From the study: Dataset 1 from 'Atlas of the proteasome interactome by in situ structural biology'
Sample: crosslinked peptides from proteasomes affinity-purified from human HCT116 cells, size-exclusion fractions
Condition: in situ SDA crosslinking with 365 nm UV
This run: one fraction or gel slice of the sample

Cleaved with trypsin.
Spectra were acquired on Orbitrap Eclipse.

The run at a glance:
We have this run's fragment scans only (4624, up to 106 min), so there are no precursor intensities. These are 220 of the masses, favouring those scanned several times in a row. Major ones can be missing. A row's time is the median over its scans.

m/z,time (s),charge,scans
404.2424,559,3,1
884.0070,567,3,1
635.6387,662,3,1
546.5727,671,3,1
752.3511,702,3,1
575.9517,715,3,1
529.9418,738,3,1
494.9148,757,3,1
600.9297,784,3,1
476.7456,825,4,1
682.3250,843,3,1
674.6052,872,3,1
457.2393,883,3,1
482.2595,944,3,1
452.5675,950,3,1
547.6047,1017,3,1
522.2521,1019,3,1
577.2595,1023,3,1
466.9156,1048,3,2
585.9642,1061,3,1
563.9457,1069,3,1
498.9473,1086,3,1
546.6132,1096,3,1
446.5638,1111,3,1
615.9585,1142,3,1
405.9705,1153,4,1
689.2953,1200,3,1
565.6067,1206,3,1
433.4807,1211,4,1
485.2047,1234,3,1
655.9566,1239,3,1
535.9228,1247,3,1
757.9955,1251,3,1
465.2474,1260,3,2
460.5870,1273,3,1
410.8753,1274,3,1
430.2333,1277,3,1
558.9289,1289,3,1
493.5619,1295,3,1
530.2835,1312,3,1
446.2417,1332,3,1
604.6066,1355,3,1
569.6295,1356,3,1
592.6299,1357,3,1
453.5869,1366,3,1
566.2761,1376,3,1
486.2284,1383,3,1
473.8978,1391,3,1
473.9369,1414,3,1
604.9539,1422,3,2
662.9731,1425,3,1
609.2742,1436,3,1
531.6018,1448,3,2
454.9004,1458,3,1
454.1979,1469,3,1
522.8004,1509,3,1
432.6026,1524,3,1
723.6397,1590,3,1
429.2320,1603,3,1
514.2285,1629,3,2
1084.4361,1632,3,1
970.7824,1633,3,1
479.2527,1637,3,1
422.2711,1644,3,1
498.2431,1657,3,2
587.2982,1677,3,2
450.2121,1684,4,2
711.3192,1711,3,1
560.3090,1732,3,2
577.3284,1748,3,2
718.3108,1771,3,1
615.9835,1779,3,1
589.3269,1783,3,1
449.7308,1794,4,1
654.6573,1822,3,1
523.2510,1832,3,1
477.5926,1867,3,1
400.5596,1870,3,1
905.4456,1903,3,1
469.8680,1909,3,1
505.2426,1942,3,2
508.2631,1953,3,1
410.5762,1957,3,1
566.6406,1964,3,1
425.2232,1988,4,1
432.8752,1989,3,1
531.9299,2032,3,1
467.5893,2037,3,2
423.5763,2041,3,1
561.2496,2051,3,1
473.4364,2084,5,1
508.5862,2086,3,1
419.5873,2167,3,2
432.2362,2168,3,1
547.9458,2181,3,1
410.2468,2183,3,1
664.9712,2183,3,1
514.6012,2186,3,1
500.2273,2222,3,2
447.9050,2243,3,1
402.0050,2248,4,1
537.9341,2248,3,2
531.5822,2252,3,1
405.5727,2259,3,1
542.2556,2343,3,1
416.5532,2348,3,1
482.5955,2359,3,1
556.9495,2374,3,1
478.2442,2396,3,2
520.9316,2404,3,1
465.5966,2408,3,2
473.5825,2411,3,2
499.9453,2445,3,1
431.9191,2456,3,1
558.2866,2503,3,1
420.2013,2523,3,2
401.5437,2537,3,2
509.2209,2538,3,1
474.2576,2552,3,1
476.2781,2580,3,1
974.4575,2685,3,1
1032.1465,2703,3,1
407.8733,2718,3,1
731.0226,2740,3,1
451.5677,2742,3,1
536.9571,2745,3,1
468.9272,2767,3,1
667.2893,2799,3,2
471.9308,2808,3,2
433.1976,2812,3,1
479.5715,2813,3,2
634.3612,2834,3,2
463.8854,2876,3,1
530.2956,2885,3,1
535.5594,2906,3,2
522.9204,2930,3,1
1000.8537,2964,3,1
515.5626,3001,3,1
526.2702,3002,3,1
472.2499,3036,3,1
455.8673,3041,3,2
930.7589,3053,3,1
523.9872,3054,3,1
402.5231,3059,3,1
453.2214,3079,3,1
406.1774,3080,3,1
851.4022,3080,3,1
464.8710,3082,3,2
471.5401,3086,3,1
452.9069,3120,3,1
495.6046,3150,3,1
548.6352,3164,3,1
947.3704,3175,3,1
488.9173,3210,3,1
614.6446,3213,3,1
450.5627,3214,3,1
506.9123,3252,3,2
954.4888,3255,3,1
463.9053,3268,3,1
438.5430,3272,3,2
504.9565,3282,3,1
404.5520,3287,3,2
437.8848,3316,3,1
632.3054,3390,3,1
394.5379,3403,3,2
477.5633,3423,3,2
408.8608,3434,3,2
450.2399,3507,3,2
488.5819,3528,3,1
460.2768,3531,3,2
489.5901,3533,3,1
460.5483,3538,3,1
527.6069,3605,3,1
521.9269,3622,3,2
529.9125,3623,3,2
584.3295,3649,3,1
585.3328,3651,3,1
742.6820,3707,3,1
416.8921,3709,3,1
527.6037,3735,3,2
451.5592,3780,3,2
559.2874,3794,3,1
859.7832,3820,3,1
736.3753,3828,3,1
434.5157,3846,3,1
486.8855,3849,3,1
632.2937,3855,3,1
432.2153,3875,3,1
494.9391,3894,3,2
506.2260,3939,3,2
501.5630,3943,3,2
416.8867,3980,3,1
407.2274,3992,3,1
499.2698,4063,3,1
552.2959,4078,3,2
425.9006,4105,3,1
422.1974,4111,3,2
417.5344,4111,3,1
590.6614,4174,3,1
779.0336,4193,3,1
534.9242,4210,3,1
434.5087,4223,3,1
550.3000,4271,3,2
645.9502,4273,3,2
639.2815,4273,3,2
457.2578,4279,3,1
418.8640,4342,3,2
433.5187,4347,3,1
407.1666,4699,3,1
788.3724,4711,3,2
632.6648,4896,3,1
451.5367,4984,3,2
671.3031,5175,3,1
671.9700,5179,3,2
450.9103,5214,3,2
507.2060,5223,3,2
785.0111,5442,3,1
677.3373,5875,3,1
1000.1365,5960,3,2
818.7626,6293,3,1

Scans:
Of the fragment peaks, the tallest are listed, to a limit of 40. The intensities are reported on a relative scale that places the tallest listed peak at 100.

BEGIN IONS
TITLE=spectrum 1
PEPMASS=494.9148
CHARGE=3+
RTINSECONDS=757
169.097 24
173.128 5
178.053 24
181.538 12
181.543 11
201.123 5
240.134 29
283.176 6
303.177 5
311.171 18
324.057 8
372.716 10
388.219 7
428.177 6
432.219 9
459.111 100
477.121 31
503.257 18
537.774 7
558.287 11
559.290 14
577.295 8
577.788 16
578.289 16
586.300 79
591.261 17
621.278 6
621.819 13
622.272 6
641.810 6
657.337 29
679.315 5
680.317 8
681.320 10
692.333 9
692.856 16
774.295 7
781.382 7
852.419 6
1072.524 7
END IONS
Proposed peptides:
1. VTAAHTAEAQAEAGR 0.90
From: Transcription factor E4F1 (E4F1, Q66K89)
Marked peaks: 173.128: a2 | 201.123: b2 | 303.177: y3 | 432.219: y4 | 503.257: y5 | 641.810: y13^2+ | 692.333: y14^2+ | 781.382: b8 | 852.419: b9

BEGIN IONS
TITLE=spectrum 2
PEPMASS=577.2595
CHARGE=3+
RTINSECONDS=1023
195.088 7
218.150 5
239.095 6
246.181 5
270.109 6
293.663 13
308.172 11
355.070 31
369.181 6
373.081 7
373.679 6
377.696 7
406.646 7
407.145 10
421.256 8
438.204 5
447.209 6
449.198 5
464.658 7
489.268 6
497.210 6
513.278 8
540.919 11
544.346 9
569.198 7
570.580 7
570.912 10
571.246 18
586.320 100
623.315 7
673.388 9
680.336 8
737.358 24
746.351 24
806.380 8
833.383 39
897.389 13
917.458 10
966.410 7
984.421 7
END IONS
Proposed peptides:
1. GHIISDGGC[+57.0215]SC[+57.0215]PGDVAK 0.99
From: GMP reductase 2 (GMPR2, Q9P2T1)
Marked peaks: 195.088: b2 | 218.150: y2 | 270.109: internal PGD | 293.663: y6^2+ | 308.172: b3 | 369.181: b8^2+ | 373.679: y7^2+ | 421.256: b4 | 449.198: b9^2+ | 489.268: y5 | 497.210: y9^2+ | 586.320: y6 | 623.315: b6 | 680.336: b7 | 737.358: b8 | 746.351: y7 | 833.383: y8 | 897.389: b9 | 966.410: b10-H2O | 984.421: b10

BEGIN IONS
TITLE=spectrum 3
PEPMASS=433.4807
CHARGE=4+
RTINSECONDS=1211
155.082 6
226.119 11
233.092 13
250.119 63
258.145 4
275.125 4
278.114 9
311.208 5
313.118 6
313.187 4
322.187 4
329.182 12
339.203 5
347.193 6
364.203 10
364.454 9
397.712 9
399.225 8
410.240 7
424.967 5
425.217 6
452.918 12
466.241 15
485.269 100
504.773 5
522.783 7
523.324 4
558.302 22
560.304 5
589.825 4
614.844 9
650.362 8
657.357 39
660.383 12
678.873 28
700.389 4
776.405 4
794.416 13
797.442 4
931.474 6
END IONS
Proposed peptides:
1. NYPGAIAIHHPNVAEK 0.99
From: Protease 1 (P15636, Achromobacter lyticus), a common contaminant
Marked peaks: 155.082: internal PG | 226.119: internal PGA | 250.119: a2 | 258.145: y2-H2O | 275.125: internal HH | 278.114: b2 | 313.187: internal GAIA | 322.187: internal AIH | 329.182: y6^2+ | 339.203: internal PGAI | 347.193: y3 | 364.203: y14^4+ | 364.454: y14^4+ 13C | 397.712: y7^2+ | 410.240: internal PGAIA | 452.918: y13^3+ | 466.241: y8^2+ | 485.269: y14^3+ | 522.783: y9^2+ | 523.324: internal PGAIAI | 558.302: y10^2+ | 560.304: y5 | 614.844: y11^2+ | 650.362: y12^2+ | 657.357: y6 | 678.873: y13^2+ | 776.405: y7-H2O | 794.416: y7 | 931.474: y8

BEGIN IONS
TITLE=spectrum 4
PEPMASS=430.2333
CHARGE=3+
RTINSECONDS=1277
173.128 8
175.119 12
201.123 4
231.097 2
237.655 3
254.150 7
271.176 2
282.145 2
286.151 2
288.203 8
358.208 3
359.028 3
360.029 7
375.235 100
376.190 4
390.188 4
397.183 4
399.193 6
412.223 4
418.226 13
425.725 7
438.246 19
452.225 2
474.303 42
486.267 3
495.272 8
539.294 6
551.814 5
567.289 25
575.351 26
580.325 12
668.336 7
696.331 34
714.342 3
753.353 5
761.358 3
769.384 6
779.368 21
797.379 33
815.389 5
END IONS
Proposed peptides:
1. EGIREETVSLR 0.99
From: Proteasome subunit beta type-1 (PSMB1, P20618)
Marked peaks: 173.128: internal TV-CO | 175.119: y1 | 201.123: internal TV | 231.097: internal ET | 237.655: y4^2+ | 271.176: y2-NH3 | 282.145: b3-H2O | 286.151: internal RE | 288.203: y2 | 358.208: y3-NH3 | 375.235: y3 | 399.193: b7-H2O^2+ | 438.246: b4-H2O | 474.303: y4 | 486.267: y8-H2O^2+ | 495.272: y8^2+ | 551.814: y9^2+ | 567.289: b5-H2O | 575.351: y5 | 580.325: y10^2+ | 696.331: b6-H2O | 714.342: b6 | 797.379: b7-H2O | 815.389: b7

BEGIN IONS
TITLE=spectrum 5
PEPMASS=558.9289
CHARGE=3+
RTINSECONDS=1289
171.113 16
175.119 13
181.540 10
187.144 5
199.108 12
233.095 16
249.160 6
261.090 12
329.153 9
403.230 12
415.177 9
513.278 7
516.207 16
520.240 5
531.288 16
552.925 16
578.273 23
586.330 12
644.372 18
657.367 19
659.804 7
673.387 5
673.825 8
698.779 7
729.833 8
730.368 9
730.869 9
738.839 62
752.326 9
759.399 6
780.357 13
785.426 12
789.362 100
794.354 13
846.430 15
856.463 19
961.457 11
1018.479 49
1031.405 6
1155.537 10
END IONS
Proposed peptides:
1. PTGTYHGDSDLQLDR 0.99
From: Tubulin beta chain (TUBB, P07437)
Marked peaks: 171.113: a2 | 175.119: y1 | 199.108: b2 | 329.153: b6^2+ | 403.230: y3 | 415.177: b8^2+ | 513.278: y4-H2O | 516.207: b10^2+ | 520.240: b5 | 531.288: y4 | 552.925: precursor-H2O^3+ | 578.273: y10^2+ | 644.372: y5 | 659.804: y11^2+ | 729.833: y13-H2O^2+ | 738.839: y13^2+ | 759.399: y6 | 780.357: y14-H2O^2+ | 789.362: y14^2+ | 846.430: y7 | 961.457: y8 | 1018.479: y9 | 1031.405: b10 | 1155.537: y10

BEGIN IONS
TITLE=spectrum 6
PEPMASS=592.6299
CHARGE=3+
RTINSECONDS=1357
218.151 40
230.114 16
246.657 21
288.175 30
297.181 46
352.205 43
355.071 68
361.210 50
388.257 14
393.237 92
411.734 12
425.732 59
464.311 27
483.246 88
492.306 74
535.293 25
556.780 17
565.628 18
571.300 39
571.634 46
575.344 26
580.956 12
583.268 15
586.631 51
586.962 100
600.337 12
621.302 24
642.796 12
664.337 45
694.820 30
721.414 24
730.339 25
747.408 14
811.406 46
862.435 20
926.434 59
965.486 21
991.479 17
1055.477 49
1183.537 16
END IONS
Proposed peptides:
1. RVHVTQEDFEM[+15.9949]AVAK 0.99
From: 26S proteasome regulatory subunit 8 (PSMC5, P62195)
Marked peaks: 218.151: y2 | 230.114: internal TQ | 246.657: b4^2+ | 288.175: b5-H2O^2+ | 297.181: b5^2+ | 352.205: b6-H2O^2+ | 361.210: b6^2+ | 388.257: y4 | 393.237: b3 | 425.732: b7^2+ | 464.311: a4 | 483.246: b8^2+ | 492.306: b4 | 535.293: y5 | 556.780: b9^2+ | 571.300: precursor-CH4SO^3+ | 571.634: precursor-CH4SO^3+ 13C | 575.344: b5-H2O | 583.268: y10-H2O^2+ | 586.631: precursor-H2O^3+ | 586.962: precursor-NH3^3+ | 600.337: y6-CH4SO | 621.302: b10^2+ | 642.796: y11^2+ | 664.337: y6 | 694.820: b11^2+ | 721.414: b6 | 730.339: b12^2+ | 747.408: y7-CH4SO | 811.406: y7 | 862.435: y8-CH4SO | 926.434: y8 | 965.486: b8 | 991.479: y9-CH4SO | 1055.477: y9 | 1183.537: y10

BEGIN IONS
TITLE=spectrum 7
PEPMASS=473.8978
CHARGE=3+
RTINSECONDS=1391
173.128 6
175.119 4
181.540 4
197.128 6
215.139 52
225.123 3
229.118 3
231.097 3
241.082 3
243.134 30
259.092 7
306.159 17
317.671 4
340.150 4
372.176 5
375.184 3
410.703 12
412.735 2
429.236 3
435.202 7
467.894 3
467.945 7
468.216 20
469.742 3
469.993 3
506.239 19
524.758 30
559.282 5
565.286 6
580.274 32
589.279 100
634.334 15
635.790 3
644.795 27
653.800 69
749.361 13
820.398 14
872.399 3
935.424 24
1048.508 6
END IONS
Proposed peptides:
1. LEELDADKAEMR 0.99
From: ATP-binding cassette sub-family F member 2 (ABCF2, Q9UG63)
Marked peaks: 175.119: y1 | 215.139: a2 | 225.123: b2-H2O | 229.118: internal LD | 231.097: internal EE-CO | 241.082: internal EE-H2O | 243.134: b2 | 259.092: internal EE | 306.159: y2 | 317.671: y5^2+ | 372.176: b3 | 375.184: y6^2+ | 410.703: y7^2+ | 435.202: y3 | 467.894: precursor-H2O^3+ | 468.216: y8^2+ | 506.239: y4 | 524.758: y9^2+ | 580.274: y10-H2O^2+ | 589.279: y10^2+ | 634.334: y5 | 644.795: y11-H2O^2+ | 653.800: y11^2+ | 749.361: y6 | 820.398: y7 | 935.424: y8 | 1048.508: y9

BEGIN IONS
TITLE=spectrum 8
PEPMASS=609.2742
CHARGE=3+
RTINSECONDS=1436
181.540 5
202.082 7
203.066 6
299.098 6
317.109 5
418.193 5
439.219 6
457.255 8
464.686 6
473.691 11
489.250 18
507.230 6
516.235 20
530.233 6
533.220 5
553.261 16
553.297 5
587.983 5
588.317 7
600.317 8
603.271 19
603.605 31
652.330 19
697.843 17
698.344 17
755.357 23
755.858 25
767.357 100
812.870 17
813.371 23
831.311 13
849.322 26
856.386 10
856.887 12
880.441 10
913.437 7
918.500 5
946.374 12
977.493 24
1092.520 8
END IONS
Proposed peptides:
1. GGSDDSSKDPIDVNYEK 0.99
From: Poly [ADP-ribose] polymerase 1 (PARP1, P09874)
Marked peaks: 202.082: b3 | 203.066: internal SD | 299.098: b4-H2O | 317.109: b4 | 418.193: internal DSSK | 439.219: y3 | 464.686: b10-H2O^2+ | 473.691: b10^2+ | 489.250: y8^2+ | 530.233: b11^2+ | 553.261: y4 | 603.271: precursor-H2O^3+ | 603.605: precursor-H2O^3+ 13C | 652.330: y5 | 697.843: y12^2+ | 698.344: y12^2+ 13C | 755.357: y13^2+ | 755.858: y13^2+ 13C | 767.357: y6 | 812.870: y14^2+ | 813.371: y14^2+ 13C | 831.311: b9-H2O | 849.322: b9 | 856.386: y15^2+ | 856.887: y15^2+ 13C | 880.441: y7 | 946.374: b10 | 977.493: y8 | 1092.520: y9

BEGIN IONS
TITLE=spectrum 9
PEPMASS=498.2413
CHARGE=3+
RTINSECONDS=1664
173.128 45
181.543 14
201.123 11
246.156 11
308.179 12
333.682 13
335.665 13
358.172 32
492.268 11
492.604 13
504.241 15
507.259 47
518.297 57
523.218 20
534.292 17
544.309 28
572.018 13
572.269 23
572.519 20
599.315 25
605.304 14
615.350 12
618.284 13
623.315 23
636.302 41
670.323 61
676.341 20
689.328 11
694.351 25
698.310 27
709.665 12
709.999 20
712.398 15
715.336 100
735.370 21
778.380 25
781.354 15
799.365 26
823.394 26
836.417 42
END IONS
Proposed peptides:
1. ALHVDSAEYSC[+57.0215]LK 0.90
From: COUP transcription factor 2 (NR2F2, P24468) (or a close relative)
Marked peaks: 335.665: y5^2+ | 507.259: y4 | 605.304: b6-H2O | 623.315: b6 | 670.323: y5 | 676.341: b7-H2O | 694.351: b7 | 781.354: y6-H2O | 799.365: y6 | 823.394: b8

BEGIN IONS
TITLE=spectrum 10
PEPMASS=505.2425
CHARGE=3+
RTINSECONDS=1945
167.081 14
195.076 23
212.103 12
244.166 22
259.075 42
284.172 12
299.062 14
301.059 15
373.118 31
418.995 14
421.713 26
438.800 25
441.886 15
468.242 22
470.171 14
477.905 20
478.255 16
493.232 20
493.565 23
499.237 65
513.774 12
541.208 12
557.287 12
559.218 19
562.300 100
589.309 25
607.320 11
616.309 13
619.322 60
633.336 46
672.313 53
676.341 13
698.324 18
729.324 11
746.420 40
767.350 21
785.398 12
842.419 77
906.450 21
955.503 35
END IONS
Proposed peptides:
1. EM[+15.9949]NPALGIDC[+57.0215]LHK 0.99
From: T-complex protein 1 subunit epsilon (CCT5, P48643)
Marked peaks: 212.103: internal NP | 259.075: b2-H2O | 284.172: y2 | 373.118: b3-H2O | 421.713: y7^2+ | 470.171: b4-H2O | 478.255: y8^2+ | 499.237: precursor-H2O^3+ | 513.774: y9^2+ | 541.208: b5-H2O | 557.287: y4 | 559.218: b5 | 562.300: y10^2+ | 619.322: y11^2+ | 729.324: b7 | 785.398: y6 | 955.503: y8

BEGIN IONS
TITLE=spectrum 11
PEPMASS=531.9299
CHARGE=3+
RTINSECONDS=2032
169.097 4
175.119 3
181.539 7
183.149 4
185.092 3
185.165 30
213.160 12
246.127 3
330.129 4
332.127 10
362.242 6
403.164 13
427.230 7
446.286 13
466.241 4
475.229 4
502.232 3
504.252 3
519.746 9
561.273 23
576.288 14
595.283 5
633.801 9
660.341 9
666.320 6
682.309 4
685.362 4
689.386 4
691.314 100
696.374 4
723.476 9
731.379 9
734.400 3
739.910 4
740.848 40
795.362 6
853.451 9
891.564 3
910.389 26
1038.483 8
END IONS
Proposed peptides:
1. IVDDLKDEAEQYR 0.99
From: Splicing factor 3B subunit 1 (SF3B1, O75533)
Marked peaks: 175.119: y1 | 185.165: a2 | 213.160: b2 | 330.129: internal VDD | 466.241: y3 | 519.746: y8^2+ | 576.288: y9^2+ | 595.283: y4 | 633.801: y10^2+ | 666.320: y5 | 682.309: y11-H2O^2+ | 691.314: y11^2+ | 740.848: y12^2+ | 795.362: y6 | 910.389: y7 | 1038.483: y8

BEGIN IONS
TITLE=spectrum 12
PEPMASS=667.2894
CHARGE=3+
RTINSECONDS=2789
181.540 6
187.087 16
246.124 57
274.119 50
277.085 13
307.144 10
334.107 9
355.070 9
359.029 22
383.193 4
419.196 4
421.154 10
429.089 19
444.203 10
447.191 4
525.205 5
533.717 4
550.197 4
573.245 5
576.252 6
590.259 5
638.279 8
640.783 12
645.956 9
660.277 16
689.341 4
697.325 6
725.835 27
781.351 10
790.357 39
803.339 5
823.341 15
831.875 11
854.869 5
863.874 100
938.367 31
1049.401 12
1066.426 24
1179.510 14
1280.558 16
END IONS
Proposed peptides:
1. SWM[+15.9949]EGLTLQDYSEHC[+57.0215]K 0.99
From: 26S proteasome non-ATPase regulatory subunit 14 (PSMD14, O00487)
Marked peaks: 246.124: a2 | 274.119: b2 | 277.085: internal M[+15.9949]E | 307.144: y2 | 334.107: internal M[+15.9949]EG | 421.154: b3 | 444.203: y3 | 447.191: internal M[+15.9949]EGL | 525.205: y8-NH3^2+ | 533.717: y8^2+ | 550.197: b4 | 573.245: y4 | 576.252: y14^3+ | 590.259: y9^2+ | 638.279: y15^3+ | 640.783: y10^2+ | 645.956: precursor-CH4SO^3+ | 660.277: y5 | 697.325: y11^2+ | 725.835: y12^2+ | 781.351: y13-H2O^2+ | 790.357: y13^2+ | 803.339: b7-H2O | 823.341: y6 | 831.875: y14-CH4SO^2+ | 854.869: y14-H2O^2+ | 863.874: y14^2+ | 938.367: y7 | 1049.401: y8-NH3 | 1066.426: y8 | 1179.510: y9 | 1280.558: y10

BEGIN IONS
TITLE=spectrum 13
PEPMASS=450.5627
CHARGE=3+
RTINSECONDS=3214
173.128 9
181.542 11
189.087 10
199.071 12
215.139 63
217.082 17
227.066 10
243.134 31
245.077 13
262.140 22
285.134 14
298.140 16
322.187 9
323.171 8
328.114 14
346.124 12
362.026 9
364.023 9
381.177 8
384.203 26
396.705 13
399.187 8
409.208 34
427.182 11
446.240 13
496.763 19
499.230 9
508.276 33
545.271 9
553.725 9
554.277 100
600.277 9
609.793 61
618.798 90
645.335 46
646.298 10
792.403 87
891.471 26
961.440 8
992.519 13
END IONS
Proposed peptides:
1. IEDTVFHVFDK 0.99
From: Exosome complex exonuclease RRP44 (DIS3, Q9Y2L1)
Marked peaks: 189.087: internal DT-CO | 199.071: internal DT-H2O | 215.139: a2 | 217.082: internal DT | 227.066: internal ED-H2O | 243.134: b2 | 245.077: internal ED | 262.140: y2 | 285.134: internal FH | 323.171: y5^2+ | 328.114: internal EDT-H2O | 346.124: internal EDT | 384.203: internal VFH | 396.705: y6^2+ | 409.208: y3 | 446.240: y7^2+ | 496.763: y8^2+ | 499.230: internal HVFD | 508.276: y4 | 545.271: y9-H2O^2+ | 554.277: y9^2+ | 609.793: y10-H2O^2+ | 618.798: y10^2+ | 645.335: y5 | 792.403: y6 | 891.471: y7 | 992.519: y8

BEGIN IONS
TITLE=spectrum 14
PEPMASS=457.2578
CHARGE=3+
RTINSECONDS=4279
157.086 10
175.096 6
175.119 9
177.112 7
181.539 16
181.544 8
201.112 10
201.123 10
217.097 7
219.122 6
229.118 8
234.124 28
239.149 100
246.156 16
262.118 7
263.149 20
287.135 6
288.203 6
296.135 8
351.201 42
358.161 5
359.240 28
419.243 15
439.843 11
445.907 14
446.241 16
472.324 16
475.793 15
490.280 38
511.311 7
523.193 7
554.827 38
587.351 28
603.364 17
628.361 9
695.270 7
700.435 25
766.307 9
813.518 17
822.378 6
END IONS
Proposed peptides:
1. NFSAHLLDLLAR 0.99
From: Gamma-tubulin complex component 2 (TUBGCP2, Q9BSJ2)
Marked peaks: 175.119: y1 | 234.124: a2 | 246.156: y2 | 262.118: b2 | 296.135: internal SAH | 359.240: y3 | 419.243: y11^3+ | 472.324: y4 | 475.793: y8^2+ | 511.311: y9^2+ | 554.827: y10^2+ | 587.351: y5 | 628.361: y11^2+ | 700.435: y6 | 813.518: y7

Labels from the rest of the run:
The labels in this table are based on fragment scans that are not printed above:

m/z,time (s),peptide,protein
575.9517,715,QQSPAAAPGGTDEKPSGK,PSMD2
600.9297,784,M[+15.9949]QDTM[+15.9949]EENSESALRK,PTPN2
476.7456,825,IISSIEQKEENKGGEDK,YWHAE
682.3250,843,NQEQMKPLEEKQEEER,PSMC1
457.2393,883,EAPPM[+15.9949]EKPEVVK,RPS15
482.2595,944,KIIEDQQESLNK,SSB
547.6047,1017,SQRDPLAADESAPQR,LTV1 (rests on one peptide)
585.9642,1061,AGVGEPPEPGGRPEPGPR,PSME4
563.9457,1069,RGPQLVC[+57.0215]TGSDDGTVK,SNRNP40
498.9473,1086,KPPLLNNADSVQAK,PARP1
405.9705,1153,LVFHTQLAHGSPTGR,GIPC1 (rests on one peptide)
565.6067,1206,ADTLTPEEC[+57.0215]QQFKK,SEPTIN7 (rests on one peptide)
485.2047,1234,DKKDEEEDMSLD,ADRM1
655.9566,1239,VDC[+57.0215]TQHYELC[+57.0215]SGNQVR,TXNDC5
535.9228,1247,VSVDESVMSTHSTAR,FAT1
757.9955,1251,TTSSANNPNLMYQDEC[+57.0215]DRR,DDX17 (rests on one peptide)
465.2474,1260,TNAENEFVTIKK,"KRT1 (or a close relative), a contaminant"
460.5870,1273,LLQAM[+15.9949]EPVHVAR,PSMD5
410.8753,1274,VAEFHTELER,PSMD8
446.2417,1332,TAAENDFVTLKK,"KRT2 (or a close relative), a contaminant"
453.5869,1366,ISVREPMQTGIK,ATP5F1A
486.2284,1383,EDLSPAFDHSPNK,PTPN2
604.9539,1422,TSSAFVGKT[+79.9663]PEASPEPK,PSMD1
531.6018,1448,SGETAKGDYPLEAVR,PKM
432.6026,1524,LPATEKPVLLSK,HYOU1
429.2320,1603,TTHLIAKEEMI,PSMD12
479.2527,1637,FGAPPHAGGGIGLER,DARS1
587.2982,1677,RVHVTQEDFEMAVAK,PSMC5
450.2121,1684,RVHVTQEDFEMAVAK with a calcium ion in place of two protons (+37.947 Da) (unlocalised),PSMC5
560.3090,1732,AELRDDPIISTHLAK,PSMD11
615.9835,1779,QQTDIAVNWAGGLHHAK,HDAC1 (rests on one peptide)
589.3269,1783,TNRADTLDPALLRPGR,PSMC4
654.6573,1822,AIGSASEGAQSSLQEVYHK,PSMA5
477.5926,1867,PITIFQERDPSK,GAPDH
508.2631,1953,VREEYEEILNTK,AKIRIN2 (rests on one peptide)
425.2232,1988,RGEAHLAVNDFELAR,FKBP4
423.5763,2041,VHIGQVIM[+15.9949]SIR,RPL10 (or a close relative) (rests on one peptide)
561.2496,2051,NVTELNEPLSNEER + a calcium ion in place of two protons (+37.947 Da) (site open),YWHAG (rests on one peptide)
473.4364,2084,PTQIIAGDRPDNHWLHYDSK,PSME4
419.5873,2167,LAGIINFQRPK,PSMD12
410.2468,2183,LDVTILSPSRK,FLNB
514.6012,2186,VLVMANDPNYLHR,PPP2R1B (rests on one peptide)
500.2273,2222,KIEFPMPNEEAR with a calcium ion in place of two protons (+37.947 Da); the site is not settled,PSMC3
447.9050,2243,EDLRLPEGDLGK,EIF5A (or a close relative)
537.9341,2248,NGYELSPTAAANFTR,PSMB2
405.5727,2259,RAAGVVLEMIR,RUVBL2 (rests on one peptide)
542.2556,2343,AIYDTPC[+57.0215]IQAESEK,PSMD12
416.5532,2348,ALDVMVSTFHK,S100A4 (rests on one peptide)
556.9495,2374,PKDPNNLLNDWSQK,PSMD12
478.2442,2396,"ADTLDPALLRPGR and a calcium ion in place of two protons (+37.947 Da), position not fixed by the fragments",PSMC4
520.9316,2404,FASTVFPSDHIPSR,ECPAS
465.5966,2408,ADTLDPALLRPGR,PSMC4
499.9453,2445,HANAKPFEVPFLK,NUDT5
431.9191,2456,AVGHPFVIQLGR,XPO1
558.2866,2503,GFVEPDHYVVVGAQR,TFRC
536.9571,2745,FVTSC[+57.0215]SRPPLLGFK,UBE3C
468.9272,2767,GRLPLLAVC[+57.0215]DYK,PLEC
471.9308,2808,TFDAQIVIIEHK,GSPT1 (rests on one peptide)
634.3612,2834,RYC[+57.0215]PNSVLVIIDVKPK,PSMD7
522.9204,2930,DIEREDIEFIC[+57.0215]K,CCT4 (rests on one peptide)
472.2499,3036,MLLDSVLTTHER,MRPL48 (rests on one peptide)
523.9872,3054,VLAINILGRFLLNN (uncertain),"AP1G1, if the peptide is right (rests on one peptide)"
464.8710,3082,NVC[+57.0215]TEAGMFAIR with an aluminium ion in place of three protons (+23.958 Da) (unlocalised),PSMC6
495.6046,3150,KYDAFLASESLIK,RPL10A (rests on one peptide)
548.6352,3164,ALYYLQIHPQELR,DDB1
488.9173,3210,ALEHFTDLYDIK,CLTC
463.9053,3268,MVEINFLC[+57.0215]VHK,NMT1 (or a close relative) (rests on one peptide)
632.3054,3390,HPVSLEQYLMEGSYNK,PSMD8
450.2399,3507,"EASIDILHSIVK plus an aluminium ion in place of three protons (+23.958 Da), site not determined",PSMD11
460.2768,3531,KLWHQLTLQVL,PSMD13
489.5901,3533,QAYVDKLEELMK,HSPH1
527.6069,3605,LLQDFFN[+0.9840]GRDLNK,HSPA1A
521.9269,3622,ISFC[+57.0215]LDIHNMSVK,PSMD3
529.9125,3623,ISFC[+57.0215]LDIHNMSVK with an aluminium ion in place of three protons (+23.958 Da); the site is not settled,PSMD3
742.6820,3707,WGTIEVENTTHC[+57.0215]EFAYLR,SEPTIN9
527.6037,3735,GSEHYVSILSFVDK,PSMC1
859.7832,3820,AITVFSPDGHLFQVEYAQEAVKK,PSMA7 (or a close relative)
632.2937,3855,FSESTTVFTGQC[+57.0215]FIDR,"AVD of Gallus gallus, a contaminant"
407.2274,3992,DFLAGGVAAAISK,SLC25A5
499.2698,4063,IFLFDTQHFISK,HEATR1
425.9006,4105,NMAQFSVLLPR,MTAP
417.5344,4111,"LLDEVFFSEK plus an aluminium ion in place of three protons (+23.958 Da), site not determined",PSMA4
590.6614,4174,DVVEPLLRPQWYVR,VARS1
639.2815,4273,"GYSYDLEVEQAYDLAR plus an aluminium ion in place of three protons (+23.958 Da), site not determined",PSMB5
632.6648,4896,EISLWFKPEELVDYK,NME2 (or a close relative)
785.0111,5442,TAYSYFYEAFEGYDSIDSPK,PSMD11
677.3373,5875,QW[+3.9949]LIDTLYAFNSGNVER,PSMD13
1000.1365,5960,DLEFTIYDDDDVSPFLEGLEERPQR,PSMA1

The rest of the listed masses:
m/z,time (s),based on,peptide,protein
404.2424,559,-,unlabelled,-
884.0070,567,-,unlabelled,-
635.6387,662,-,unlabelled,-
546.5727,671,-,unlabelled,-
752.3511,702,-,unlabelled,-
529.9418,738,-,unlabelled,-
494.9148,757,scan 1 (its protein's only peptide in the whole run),VTAAHTAEAQAEAGR,E4F1 (rests on one peptide)
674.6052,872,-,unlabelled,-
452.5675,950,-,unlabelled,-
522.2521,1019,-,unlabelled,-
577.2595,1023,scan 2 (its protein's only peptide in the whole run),GHIISDGGC[+57.0215]SC[+57.0215]PGDVAK,GMPR2 (rests on one peptide)
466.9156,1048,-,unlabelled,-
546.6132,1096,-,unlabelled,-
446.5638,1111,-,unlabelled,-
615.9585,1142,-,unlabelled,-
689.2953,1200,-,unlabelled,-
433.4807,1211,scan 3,NYPGAIAIHHPNVAEK,"Protease 1 (P15636) of Achromobacter lyticus, a contaminant"
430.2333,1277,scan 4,EGIREETVSLR,PSMB1
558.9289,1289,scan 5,PTGTYHGDSDLQLDR,TUBB
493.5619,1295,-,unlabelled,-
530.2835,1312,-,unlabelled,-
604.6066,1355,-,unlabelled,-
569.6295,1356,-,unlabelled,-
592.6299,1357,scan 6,RVHVTQEDFEM[+15.9949]AVAK,PSMC5
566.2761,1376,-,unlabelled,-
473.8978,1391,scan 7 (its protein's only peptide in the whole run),LEELDADKAEMR,ABCF2 (rests on one peptide)
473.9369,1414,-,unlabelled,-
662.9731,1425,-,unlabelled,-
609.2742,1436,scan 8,GGSDDSSKDPIDVNYEK,PARP1
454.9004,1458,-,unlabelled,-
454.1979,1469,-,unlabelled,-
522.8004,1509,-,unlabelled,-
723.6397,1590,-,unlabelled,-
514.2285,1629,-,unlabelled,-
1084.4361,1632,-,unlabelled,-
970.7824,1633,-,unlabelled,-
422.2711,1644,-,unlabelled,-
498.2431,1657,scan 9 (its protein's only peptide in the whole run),ALHVDSAEYSC[+57.0215]LK,NR2F2 (or a close relative) (rests on one peptide)
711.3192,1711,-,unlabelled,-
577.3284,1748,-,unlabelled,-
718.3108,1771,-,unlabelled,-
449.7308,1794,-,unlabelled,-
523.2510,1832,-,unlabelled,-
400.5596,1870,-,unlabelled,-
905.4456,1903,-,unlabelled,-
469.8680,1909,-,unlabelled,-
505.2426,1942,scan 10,EM[+15.9949]NPALGIDC[+57.0215]LHK,CCT5
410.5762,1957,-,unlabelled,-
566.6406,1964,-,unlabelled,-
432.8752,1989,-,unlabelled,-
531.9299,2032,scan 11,IVDDLKDEAEQYR,SF3B1
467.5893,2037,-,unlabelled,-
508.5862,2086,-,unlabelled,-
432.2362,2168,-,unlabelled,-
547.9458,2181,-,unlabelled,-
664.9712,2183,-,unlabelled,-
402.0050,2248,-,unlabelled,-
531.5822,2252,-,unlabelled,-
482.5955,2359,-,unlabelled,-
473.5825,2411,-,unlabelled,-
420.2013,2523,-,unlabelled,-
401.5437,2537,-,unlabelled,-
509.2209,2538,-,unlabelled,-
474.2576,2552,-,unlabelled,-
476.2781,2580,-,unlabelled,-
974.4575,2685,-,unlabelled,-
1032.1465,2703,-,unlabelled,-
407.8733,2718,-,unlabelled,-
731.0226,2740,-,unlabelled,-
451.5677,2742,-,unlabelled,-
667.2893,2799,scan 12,SWM[+15.9949]EGLTLQDYSEHC[+57.0215]K,PSMD14
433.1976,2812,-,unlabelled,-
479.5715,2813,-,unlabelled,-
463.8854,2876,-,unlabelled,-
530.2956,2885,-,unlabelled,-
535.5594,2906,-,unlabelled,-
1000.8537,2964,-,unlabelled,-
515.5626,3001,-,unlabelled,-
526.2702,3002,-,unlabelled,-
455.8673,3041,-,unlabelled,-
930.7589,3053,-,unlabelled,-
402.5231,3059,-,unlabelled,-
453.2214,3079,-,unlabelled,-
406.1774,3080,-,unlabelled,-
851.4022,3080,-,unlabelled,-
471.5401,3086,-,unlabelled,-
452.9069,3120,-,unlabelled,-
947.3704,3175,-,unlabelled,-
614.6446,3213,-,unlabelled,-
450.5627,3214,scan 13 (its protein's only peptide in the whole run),IEDTVFHVFDK,DIS3 (rests on one peptide)
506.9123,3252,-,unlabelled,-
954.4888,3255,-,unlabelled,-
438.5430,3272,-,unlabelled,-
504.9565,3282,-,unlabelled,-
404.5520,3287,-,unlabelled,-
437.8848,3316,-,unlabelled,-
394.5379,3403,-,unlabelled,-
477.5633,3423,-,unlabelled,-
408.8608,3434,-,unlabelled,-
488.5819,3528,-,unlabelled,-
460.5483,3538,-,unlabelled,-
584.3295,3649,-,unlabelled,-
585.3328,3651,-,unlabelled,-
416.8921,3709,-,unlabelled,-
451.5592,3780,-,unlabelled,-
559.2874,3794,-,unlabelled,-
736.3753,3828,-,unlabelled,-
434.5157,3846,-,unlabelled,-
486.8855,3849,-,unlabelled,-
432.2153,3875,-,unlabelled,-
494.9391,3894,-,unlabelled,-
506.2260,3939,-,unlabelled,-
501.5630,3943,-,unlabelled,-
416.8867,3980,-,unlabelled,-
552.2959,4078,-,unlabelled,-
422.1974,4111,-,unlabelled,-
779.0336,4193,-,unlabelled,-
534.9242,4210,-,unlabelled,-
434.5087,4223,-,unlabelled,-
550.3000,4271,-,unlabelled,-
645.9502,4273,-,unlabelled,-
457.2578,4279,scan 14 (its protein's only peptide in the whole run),NFSAHLLDLLAR,TUBGCP2 (rests on one peptide)
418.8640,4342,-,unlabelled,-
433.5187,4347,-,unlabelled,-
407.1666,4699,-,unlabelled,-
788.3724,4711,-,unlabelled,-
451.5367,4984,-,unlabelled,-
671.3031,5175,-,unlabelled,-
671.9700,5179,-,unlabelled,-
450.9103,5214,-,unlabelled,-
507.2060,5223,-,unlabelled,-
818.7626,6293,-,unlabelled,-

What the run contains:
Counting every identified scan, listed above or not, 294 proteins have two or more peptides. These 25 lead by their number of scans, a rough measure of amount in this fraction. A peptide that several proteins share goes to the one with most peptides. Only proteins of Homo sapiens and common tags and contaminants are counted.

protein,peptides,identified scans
"26S proteasome non-ATPase regulatory subunit 1 (PSMD1, Q99460)",31,50
"26S proteasome non-ATPase regulatory subunit 2 (PSMD2, Q13200)",35,47
"26S proteasome regulatory subunit 4 (PSMC1, P62191)",21,39
"26S proteasome regulatory subunit 7 (PSMC2, P35998)",25,38
"26S proteasome non-ATPase regulatory subunit 3 (PSMD3, O43242)",18,36
"26S proteasome non-ATPase regulatory subunit 11 (PSMD11, O00231)",19,33
"Protease 1 (P15636, Achromobacter lyticus), a common contaminant",18,31
"26S proteasome regulatory subunit 10B (PSMC6, P62333)",19,30
"26S proteasome regulatory subunit 6A (PSMC3, P17980)",18,30
"Proteasome subunit alpha type-1 (PSMA1, P25786)",15,24
"26S proteasome regulatory subunit 8 (PSMC5, P62195)",12,23
"26S proteasome regulatory subunit 6B (PSMC4, P43686)",18,22
"26S proteasome non-ATPase regulatory subunit 7 (PSMD7, P51665)",16,21
"Heat shock protein HSP 90-beta (HSP90AB1, P08238)",15,20
"Proteasome activator complex subunit 4 (PSME4, Q14997)",15,20
"26S proteasome non-ATPase regulatory subunit 6 (PSMD6, Q15008)",10,20
"Proteasome subunit beta type-2 (PSMB2, P49721)",8,20
"26S proteasome non-ATPase regulatory subunit 12 (PSMD12, O00232)",14,17
"26S proteasome non-ATPase regulatory subunit 14 (PSMD14, O00487)",10,17
"Proteasome subunit alpha type-2 (PSMA2, P25787)",8,16
"Filamin-A (FLNA, P21333)",13,15
"Proteasome subunit alpha type-5 (PSMA5, P28066)",12,14
"Proteasome subunit beta type-5 (PSMB5, P28074)",7,14
"26S proteasome non-ATPase regulatory subunit 5 (PSMD5, Q16401)",11,13
"26S proteasome non-ATPase regulatory subunit 4 (PSMD4, P55036)",5,13